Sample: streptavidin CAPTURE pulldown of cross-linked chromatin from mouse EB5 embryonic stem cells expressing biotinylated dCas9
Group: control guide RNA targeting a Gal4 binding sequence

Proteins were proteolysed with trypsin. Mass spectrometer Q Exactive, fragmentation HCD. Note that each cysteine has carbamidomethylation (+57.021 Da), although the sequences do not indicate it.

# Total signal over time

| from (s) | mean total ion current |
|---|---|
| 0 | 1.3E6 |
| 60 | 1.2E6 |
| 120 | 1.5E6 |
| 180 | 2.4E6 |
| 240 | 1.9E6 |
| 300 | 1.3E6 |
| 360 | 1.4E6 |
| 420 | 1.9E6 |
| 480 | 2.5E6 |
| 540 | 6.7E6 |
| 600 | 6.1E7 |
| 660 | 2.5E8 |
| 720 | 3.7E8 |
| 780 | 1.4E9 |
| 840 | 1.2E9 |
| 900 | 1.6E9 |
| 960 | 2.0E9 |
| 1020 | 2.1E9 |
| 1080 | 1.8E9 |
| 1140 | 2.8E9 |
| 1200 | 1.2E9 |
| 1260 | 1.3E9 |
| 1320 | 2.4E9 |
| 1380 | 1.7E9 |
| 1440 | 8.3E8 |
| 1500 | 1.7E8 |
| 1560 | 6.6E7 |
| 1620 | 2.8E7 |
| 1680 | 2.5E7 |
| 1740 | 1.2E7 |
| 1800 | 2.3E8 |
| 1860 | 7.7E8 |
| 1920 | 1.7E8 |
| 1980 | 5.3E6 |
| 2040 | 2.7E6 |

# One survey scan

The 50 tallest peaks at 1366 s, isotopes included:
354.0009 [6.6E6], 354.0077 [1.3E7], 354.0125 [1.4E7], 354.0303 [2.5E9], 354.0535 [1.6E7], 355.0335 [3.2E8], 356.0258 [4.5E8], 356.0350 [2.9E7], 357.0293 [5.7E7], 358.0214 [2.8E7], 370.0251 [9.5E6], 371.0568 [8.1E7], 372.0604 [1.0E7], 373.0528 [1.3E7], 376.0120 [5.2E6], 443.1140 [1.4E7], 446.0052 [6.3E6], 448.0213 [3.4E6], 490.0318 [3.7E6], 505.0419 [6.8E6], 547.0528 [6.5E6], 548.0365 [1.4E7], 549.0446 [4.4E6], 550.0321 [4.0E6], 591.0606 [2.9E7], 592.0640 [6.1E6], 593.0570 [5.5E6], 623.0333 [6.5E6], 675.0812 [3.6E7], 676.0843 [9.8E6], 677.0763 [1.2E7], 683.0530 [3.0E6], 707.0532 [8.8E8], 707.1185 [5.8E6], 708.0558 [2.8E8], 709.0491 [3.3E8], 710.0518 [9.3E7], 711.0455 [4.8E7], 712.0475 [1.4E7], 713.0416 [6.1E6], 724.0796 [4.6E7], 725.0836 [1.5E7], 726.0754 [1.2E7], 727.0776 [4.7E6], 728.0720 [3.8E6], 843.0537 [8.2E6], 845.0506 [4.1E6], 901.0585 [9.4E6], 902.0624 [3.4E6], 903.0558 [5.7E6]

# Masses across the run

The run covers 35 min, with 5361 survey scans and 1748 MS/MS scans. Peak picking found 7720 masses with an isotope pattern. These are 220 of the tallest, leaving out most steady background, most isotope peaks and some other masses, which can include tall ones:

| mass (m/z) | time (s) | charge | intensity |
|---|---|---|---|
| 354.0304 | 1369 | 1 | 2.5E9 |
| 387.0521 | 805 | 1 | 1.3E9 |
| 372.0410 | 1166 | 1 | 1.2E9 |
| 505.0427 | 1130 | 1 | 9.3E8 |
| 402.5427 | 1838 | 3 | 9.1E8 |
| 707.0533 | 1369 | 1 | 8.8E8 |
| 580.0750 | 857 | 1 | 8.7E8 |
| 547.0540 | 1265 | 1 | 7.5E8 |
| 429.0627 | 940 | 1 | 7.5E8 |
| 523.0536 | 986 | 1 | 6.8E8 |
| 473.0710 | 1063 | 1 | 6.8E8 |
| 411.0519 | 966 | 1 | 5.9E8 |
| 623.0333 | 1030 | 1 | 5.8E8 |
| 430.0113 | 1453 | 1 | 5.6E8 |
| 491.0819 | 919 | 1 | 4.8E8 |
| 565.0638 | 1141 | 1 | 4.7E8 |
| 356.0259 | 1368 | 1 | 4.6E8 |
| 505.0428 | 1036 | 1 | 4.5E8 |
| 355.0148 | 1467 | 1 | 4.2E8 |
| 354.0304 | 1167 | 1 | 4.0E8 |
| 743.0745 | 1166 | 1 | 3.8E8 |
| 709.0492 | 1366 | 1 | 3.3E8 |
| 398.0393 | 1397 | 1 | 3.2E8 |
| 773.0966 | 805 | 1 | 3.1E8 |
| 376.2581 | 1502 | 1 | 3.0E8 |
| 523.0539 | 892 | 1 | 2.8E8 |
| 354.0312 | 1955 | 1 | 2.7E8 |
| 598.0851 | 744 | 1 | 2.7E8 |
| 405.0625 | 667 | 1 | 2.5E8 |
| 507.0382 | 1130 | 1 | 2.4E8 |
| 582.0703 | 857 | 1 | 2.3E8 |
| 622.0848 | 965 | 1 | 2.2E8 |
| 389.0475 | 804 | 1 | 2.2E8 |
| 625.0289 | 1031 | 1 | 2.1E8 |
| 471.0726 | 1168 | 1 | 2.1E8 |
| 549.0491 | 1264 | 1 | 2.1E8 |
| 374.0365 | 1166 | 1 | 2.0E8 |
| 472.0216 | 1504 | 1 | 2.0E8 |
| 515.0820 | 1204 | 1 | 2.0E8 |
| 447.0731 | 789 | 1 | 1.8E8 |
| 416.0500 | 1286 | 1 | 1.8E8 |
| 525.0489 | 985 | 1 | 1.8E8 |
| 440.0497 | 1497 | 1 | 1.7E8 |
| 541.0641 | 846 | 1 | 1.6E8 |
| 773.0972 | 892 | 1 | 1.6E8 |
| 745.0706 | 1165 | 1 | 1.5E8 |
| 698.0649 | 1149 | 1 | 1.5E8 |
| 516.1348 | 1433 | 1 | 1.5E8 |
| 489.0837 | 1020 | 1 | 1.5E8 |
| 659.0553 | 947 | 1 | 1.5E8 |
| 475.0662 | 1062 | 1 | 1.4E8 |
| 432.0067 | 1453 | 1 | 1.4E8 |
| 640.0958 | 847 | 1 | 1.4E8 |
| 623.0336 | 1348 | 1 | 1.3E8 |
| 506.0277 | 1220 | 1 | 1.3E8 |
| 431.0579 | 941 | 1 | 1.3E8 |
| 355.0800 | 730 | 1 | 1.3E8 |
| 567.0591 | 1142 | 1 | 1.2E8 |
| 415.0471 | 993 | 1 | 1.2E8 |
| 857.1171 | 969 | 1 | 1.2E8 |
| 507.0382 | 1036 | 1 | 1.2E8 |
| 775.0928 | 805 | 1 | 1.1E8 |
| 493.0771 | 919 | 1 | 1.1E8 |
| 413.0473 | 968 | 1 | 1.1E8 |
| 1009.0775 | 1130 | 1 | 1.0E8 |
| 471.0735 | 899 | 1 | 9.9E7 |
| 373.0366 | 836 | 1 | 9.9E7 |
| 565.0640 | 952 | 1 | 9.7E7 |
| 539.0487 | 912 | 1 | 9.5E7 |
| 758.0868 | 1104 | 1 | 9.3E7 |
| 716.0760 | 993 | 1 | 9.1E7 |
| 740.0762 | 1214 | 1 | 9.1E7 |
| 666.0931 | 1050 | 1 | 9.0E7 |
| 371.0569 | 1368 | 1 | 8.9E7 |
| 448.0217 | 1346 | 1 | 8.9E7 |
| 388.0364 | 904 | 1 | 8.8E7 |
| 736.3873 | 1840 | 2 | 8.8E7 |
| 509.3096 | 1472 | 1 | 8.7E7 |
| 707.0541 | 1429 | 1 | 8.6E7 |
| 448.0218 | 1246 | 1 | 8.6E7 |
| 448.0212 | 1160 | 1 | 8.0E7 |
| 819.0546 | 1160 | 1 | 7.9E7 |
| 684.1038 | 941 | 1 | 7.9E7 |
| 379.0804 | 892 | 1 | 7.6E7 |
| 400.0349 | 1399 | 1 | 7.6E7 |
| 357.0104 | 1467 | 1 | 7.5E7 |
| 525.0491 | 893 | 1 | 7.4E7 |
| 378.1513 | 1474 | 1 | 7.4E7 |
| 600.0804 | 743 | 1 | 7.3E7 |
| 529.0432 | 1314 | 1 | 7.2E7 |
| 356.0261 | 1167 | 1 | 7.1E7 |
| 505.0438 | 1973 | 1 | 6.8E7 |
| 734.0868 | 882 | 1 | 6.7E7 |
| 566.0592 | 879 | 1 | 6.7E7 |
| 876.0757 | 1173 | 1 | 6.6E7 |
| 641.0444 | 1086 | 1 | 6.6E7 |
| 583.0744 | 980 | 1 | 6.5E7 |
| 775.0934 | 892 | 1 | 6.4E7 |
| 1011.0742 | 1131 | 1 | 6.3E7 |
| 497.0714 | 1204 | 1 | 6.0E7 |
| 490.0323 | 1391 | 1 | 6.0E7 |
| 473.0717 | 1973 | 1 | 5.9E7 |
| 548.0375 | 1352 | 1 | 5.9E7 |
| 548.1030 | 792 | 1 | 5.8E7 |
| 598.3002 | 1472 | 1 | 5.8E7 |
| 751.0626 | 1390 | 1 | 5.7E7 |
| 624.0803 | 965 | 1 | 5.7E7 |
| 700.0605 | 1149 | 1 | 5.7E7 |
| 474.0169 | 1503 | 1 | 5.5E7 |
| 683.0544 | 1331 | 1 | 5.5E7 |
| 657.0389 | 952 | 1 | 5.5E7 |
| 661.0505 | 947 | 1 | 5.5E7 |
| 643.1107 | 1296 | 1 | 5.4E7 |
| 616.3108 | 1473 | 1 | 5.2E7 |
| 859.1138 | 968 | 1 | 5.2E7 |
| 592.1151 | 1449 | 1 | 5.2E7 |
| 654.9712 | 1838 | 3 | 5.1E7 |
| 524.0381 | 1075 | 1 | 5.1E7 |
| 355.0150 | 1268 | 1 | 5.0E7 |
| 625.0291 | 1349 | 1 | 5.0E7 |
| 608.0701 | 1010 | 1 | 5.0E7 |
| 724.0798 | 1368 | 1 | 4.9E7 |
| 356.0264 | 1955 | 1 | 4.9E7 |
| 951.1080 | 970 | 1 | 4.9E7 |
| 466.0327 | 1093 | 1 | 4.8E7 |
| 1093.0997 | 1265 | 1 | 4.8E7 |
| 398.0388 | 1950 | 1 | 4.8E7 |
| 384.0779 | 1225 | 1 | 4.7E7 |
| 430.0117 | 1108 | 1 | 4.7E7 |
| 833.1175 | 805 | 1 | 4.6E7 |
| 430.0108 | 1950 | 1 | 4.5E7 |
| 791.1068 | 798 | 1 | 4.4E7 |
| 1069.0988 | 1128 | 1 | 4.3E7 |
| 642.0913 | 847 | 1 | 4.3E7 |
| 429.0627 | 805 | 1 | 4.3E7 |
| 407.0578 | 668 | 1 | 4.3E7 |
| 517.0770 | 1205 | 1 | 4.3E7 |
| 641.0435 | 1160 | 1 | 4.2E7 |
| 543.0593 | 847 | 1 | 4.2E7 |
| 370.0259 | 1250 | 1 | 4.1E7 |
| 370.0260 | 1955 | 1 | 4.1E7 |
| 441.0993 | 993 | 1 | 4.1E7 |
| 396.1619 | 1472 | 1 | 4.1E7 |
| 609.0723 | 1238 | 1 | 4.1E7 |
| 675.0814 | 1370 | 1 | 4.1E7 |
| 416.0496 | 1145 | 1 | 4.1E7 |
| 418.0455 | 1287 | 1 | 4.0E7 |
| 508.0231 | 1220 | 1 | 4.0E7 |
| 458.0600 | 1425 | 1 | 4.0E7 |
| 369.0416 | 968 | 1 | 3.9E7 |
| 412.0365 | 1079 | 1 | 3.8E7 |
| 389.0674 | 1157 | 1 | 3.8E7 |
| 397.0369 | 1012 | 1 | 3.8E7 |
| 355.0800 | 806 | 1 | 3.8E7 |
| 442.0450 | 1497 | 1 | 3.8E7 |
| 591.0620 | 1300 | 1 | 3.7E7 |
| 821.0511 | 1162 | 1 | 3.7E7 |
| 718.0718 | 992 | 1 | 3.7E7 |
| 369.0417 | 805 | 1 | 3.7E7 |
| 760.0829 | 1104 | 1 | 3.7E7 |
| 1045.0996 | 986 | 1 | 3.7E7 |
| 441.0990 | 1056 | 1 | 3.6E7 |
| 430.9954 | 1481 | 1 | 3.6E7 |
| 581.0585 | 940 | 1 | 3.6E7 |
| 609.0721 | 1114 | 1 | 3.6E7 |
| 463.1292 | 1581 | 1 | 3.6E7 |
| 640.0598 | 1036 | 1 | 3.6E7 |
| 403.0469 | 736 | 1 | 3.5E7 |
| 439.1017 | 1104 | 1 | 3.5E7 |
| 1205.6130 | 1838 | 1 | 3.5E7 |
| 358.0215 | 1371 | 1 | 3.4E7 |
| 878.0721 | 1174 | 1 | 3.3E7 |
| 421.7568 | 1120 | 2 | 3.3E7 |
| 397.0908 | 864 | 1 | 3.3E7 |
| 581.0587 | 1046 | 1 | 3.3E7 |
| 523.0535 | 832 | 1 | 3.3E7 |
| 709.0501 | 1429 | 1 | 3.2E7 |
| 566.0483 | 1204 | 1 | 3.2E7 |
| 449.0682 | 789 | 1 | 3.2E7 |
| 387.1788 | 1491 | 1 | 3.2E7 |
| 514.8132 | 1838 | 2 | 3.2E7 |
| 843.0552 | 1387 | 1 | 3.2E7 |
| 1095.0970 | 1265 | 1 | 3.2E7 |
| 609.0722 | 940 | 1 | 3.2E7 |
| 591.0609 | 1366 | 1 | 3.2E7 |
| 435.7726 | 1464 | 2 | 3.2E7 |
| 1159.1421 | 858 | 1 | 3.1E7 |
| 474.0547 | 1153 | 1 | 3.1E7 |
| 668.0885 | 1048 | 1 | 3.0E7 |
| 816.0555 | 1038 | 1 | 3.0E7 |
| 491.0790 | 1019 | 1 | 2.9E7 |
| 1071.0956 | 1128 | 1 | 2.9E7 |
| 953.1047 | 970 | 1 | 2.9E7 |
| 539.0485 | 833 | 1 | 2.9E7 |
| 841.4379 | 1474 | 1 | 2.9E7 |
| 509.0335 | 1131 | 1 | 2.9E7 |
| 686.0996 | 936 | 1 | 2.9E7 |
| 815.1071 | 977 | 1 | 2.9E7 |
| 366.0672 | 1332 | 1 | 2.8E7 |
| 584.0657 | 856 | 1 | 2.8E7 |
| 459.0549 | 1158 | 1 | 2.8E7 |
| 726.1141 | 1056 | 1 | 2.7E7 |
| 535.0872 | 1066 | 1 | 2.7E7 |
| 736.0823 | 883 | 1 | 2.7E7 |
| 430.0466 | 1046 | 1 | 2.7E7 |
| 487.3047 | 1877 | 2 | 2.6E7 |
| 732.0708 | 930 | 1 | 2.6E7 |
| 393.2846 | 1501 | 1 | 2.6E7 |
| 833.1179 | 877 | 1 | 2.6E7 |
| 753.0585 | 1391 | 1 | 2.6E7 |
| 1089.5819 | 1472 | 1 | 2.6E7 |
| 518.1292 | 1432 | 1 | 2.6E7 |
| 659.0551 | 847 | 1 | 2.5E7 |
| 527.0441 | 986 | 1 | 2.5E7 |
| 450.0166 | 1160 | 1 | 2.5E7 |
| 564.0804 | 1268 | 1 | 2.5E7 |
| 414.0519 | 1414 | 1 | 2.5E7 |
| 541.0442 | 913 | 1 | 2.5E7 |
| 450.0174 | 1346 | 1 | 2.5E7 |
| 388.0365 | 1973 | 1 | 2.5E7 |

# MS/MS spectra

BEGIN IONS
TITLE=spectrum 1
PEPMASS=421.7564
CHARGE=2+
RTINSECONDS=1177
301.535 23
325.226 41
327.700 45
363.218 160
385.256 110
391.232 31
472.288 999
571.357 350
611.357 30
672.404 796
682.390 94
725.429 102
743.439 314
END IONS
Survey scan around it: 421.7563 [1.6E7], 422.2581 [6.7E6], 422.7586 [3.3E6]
Leading candidate: VATVSLPR, almost certain, 99%
Protein: Trypsin (P00761, Sus scrofa), a common contaminant
Peak identities:
y3 +LPR: 385.256
y4 +S: 472.288
y5 +V: 571.357
y6 +T: 672.404
y7 +A: 743.439
y6-H2O++: 327.700
y7-H2O: 725.429
y7-H2O++: 363.218

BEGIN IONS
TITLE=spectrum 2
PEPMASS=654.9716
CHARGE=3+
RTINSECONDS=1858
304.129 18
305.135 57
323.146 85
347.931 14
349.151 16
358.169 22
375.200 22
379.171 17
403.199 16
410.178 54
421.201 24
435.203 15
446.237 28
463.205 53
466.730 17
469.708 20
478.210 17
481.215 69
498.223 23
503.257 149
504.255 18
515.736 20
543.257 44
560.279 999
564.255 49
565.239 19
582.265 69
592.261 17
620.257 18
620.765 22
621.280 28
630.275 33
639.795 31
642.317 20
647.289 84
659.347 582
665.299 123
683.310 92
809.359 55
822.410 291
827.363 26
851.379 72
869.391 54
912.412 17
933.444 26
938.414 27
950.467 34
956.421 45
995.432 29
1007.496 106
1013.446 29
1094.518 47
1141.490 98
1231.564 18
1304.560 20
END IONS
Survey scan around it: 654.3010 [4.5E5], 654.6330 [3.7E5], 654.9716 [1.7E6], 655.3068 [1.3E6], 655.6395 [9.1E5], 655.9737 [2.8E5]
Leading candidate: NAHSATTWSGQYVGGAEAR, almost certain, 99%
Protein: Streptavidin (P22629, Streptomyces avidinii), a common contaminant
Peak identities:
y3 +EAR: 375.200
y4 +A: 446.237
y5 +G: 503.257
y6 +G: 560.279
y7 +V: 659.347
y8 +Y: 822.410
y9 +Q: 950.467
y10 +G: 1007.496
y10++: 504.255
y11 +S: 1094.518
b3 +NAH: 323.146
b4 +S: 410.178
b5 +A: 481.215
b6 +T: 582.265
b7 +T: 683.310
b8 +W: 869.391
b8++: 435.203
b9 +S: 956.421
b10 +G: 1013.446
b11 +Q: 1141.490
b12 +Y: 1304.560
y3-NH3: 358.169
y6-NH3: 543.257
y7-NH3: 642.317
y8-NH3++: 403.199
y9-NH3: 933.444
y9-H2O++: 466.730
b3-H2O: 305.135
b5-H2O: 463.205
b6-H2O: 564.255
b6-NH3: 565.239
b7-H2O: 665.299
b8-H2O: 851.379
b9-H2O: 938.414
b9-H2O++: 469.708
b10-H2O: 995.432
b10-H2O++: 498.223
int(GQY): 349.151

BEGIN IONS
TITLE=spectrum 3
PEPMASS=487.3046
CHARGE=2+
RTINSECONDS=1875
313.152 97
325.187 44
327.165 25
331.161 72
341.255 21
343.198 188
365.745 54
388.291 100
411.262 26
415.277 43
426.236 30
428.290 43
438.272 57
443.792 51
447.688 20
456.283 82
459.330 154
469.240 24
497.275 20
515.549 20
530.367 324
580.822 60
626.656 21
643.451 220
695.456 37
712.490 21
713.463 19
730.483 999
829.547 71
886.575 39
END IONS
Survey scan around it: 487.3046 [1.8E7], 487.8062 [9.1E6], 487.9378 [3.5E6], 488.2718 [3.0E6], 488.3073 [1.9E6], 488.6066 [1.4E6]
Leading candidate: SGVSLAALKK, almost certain, 99%
Protein: Histone H1.2 (H1-2, P15864) (or a close relative)
Peak identities:
y3 +LKK: 388.291
y4 +A: 459.330
y5 +A: 530.367
y6 +L: 643.451
y7 +S: 730.483
y7++: 365.745
y8 +V: 829.547
y8++: 415.277
y9 +G: 886.575
y9++: 443.792
b4: 331.161
y7-NH3: 713.463
b4-H2O: 313.152
b5-H2O: 426.236
b6-H2O: 497.275
int(SLAA): 343.198

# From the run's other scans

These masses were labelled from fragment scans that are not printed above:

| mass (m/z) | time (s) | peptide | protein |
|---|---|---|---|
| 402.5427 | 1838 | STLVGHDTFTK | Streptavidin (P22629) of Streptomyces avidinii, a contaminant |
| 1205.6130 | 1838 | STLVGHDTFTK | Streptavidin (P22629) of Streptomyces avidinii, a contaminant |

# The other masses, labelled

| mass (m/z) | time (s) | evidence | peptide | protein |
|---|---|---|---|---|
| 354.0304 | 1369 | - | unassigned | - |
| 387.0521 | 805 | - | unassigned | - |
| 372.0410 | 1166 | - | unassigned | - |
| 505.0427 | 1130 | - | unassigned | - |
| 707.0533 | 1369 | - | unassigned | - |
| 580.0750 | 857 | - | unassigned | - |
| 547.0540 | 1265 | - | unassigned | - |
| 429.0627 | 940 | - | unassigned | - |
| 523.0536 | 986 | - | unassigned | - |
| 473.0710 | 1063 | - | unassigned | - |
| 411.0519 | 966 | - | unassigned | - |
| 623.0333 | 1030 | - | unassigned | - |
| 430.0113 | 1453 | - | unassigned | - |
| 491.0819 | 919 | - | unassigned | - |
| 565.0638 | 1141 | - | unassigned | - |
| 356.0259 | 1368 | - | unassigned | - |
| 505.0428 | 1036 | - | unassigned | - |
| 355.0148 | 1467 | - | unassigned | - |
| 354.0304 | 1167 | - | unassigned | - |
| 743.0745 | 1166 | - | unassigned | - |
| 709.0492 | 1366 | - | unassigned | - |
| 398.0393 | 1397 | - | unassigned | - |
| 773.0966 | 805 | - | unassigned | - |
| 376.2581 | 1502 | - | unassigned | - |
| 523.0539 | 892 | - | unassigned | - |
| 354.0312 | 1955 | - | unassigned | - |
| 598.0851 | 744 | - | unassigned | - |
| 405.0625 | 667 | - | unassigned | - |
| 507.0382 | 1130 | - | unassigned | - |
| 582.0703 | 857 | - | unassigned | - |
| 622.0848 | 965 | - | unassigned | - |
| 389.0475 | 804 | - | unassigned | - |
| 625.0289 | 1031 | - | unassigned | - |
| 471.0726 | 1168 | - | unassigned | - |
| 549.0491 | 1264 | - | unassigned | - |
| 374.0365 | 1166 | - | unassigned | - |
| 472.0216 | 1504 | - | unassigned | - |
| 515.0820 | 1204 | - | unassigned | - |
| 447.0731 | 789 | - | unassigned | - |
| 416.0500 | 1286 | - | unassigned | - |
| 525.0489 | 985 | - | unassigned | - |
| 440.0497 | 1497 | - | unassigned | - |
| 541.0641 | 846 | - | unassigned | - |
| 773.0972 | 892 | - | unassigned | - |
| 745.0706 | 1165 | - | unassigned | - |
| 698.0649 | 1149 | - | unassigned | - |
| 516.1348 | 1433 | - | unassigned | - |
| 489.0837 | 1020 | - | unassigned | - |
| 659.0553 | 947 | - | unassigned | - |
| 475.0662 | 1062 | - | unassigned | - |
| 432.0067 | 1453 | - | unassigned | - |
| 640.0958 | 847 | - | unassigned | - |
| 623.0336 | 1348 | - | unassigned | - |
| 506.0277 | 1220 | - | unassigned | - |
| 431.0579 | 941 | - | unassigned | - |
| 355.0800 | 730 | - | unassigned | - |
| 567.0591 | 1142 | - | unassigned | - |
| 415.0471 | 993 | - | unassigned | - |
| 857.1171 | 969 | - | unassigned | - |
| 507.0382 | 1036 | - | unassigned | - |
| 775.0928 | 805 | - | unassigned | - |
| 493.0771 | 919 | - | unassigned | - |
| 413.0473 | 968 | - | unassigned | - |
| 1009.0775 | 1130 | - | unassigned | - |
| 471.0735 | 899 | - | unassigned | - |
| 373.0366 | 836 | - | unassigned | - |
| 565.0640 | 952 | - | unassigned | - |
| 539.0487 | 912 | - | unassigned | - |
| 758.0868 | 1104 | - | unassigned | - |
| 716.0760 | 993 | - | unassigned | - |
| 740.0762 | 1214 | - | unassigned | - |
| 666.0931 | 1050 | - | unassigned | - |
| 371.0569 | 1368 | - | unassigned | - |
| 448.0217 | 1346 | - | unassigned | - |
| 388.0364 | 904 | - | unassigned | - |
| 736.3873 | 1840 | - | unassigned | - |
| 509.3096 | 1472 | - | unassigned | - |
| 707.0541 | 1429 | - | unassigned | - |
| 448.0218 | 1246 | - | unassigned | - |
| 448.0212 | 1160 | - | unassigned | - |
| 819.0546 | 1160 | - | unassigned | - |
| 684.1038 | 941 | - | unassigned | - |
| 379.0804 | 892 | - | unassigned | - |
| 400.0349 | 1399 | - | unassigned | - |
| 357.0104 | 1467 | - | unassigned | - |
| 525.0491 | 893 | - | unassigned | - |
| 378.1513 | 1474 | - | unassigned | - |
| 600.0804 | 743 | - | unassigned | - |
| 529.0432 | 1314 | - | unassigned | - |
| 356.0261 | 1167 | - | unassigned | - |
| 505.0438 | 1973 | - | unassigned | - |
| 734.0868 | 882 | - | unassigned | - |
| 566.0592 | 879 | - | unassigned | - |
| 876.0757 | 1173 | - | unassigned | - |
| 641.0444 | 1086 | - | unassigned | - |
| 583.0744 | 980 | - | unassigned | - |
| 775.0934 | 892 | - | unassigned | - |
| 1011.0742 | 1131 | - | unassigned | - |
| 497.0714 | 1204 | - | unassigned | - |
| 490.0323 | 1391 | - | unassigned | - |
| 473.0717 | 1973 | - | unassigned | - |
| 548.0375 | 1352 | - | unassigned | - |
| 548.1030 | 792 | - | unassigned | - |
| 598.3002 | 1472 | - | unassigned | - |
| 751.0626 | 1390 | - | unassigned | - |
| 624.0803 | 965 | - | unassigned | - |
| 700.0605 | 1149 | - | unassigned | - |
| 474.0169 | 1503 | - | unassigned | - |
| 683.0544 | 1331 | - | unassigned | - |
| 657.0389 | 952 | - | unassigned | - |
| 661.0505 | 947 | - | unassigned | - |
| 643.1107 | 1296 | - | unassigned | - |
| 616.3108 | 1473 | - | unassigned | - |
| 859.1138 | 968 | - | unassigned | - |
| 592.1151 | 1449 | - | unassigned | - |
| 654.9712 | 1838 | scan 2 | NAHSATTWSGQYVGGAEAR | Streptavidin (P22629) of Streptomyces avidinii, a contaminant |
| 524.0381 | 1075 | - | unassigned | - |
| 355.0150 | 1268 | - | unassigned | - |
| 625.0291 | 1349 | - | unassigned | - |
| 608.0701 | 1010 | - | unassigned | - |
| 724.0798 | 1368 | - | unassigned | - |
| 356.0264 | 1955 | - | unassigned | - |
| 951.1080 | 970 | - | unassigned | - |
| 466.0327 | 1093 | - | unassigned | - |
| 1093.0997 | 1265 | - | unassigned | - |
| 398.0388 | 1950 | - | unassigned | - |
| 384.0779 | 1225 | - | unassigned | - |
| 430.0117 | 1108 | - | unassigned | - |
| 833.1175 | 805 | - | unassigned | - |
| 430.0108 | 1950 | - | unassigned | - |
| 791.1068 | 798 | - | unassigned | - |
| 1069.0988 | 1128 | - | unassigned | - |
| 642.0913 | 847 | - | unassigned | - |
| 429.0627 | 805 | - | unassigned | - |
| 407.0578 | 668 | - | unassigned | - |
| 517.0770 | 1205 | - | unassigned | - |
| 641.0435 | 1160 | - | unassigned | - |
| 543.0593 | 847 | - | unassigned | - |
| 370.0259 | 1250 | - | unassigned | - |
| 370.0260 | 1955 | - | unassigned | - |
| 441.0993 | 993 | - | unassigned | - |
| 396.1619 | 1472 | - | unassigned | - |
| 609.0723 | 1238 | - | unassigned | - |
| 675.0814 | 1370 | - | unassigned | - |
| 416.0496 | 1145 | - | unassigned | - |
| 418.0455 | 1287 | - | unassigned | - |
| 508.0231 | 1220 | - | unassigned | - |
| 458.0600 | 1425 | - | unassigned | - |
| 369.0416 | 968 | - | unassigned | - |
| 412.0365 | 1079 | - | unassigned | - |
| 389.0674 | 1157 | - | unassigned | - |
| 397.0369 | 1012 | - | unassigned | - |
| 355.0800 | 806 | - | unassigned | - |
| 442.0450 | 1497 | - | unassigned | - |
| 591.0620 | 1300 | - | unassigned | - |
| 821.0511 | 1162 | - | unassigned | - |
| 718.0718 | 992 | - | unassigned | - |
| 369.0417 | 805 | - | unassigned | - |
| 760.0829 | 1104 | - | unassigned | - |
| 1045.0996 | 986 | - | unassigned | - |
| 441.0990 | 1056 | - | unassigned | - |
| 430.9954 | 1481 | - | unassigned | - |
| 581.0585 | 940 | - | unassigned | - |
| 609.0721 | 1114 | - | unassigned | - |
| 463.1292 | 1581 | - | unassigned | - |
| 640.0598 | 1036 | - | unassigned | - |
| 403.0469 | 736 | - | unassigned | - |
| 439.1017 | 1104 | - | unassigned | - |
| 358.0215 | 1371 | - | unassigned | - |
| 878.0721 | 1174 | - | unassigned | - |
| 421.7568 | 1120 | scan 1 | VATVSLPR | Trypsin (P00761) of Sus scrofa, a contaminant |
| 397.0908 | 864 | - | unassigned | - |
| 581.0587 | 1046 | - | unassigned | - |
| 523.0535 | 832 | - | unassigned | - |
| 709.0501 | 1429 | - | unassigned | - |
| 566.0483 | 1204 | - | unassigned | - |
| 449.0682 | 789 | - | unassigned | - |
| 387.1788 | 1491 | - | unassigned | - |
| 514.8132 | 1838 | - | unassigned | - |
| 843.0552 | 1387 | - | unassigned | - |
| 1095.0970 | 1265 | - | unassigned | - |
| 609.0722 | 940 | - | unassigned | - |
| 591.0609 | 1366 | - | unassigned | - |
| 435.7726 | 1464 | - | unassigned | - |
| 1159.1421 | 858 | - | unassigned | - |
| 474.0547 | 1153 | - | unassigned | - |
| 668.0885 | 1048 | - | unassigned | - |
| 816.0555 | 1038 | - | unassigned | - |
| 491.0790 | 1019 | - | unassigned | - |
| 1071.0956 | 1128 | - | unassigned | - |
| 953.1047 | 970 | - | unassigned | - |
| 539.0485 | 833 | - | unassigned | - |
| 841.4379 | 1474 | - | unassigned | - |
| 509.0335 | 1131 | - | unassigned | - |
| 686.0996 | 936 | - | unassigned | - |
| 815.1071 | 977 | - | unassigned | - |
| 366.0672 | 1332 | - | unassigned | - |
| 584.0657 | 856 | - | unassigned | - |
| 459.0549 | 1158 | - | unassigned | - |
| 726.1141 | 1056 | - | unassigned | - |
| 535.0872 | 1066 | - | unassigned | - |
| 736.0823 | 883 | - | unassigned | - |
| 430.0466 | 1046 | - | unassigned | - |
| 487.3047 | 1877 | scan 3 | SGVSLAALKK | H1-2 (or a close relative) |
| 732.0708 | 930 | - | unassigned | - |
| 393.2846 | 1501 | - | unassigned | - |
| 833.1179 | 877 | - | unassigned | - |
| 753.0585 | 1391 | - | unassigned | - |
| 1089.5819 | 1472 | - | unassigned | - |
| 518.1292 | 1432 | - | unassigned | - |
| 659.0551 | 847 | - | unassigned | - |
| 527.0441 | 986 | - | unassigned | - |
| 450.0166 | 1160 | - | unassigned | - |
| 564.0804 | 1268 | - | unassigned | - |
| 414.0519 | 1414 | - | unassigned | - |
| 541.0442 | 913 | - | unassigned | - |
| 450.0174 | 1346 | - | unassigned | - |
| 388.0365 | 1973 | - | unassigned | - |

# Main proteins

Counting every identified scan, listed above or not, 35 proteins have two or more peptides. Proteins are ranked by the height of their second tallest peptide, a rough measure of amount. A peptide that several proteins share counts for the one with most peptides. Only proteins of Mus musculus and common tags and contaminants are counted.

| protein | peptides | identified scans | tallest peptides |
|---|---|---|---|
| Streptavidin (P22629, Streptomyces avidinii), a common contaminant | 4 | 27 | 9.1E8 5.1E7 1.6E7 |
| Histone H1.2 (H1-2, P15864) (or a close relative) | 4 | 7 | 2.6E7 2.3E7 1.3E7 |
| Trypsin (P00761, Sus scrofa), a common contaminant | 2 | 20 | 7.0E7 1.5E7 |
| Histone H2B type 1-C/E/G (H2bc4, Q6ZWY9) (or a close relative) | 7 | 14 | 6.3E7 1.5E7 7.9E6 |
| Histone H3.3 (H3-3a, P84244) (or a close relative) | 6 | 8 | 3.4E7 1.5E7 5.7E6 |
| Large ribosomal subunit protein uL4 (Rpl4, Q9D8E6) | 4 | 6 | 1.0E7 9.2E6 1.3E6 |
| Actin, cytoplasmic 2 (Actg1, P63260) (or a close relative) | 4 | 5 | 1.1E7 7.1E6 4.2E6 |
| Alpha-enolase (Eno1, P17182) | 4 | 5 | 9.1E6 6.4E6 4.6E6 |
| Heat shock cognate 71 kDa protein (Hspa8, P63017) | 3 | 5 | 6.1E6 5.4E6 5.2E6 |
| Nucleophosmin (Npm1, Q61937) | 4 | 8 | 4.9E6 4.1E6 3.6E6 |
| ATP synthase F(1) complex subunit alpha, mitochondrial (Atp5f1a, Q03265) | 3 | 5 | 5.1E6 4.0E6 1.1E6 |
| Histone H2AX (H2ax, P27661) (or a close relative) | 2 | 3 | 5.0E6 3.9E6 |
| Histone H1.1 (H1-1, P43275) | 2 | 3 | 4.6E6 3.7E6 |
| Tubulin beta-5 chain (Tubb5, P99024) | 2 | 2 | 4.6E6 3.3E6 |
| Nucleolin (Ncl, P09405) | 6 | 8 | 4.8E6 2.9E6 2.5E6 |
| Histone H1.4 (H1-4, P43274) | 4 | 6 | 1.2E7 2.7E6 2.0E6 |
| Large ribosomal subunit protein eL8 (Rpl7a, P12970) | 3 | 5 | 3.1E6 2.7E6 1.1E6 |
| Large ribosomal subunit protein uL30 (Rpl7, P14148) | 2 | 2 | 4.2E6 2.6E6 |
| 60 kDa heat shock protein, mitochondrial (Hspd1, P63038) | 4 | 4 | 3.3E6 2.3E6 2.3E6 |
| Large ribosomal subunit protein uL2 (Rpl8, P62918) | 2 | 2 | 5.1E6 2.2E6 |
| Large ribosomal subunit protein eL29 (Rpl29, P47915) | 2 | 2 | 7.7E6 2.1E6 |
| Stress-70 protein, mitochondrial (Hspa9, P38647) | 2 | 3 | 2.2E6 2.0E6 |
| Eukaryotic initiation factor 4A-I (Eif4a1, P60843) (or a close relative) | 2 | 2 | 2.3E6 1.7E6 |
| Elongation factor 1-alpha 1 (Eef1a1, P10126) (or a close relative) | 2 | 2 | 2.3E6 1.7E6 |
| Histone H1.5 (H1-5, P43276) | 2 | 3 | 1.1E7 1.3E6 |
| Glyceraldehyde-3-phosphate dehydrogenase (Gapdh, P16858) | 2 | 2 | 1.4E6 1.3E6 |
| Large ribosomal subunit protein eL24 (Rpl24, Q8BP67) | 3 | 3 | 1.3E6 1.2E6 1.2E6 |
| Propionyl-CoA carboxylase alpha chain, mitochondrial (Pcca, Q91ZA3) | 3 | 3 | 1.6E6 1.0E6 6.8E5 |
| Fructose-bisphosphate aldolase A (Aldoa, P05064) | 2 | 2 | 6.1E6 1.0E6 |
| Hemoglobin fetal subunit beta (P02081, Bos taurus), a common contaminant | 2 | 2 | 1.6E6 1.0E6 |
| Histone H4 (H4c1, P62806) | 2 | 3 | 3.0E6 3.9E5 |
| Heat shock protein beta-1 (Hspb1, P14602) | 2 | 2 | 3.1E6 2.8E5 |
| ATP synthase F(1) complex catalytic subunit beta, mitochondrial (Atp5f1b, P56480) | 2 | 2 | 4.0E6 2.5E5 |
| Hemoglobin subunit alpha (HBA, P01966, Bos taurus), a common contaminant | 2 | 3 | 6.6E6 0 |
| Pyruvate kinase PKM (Pkm, P52480) | 2 | 2 | 7.8E5 0 |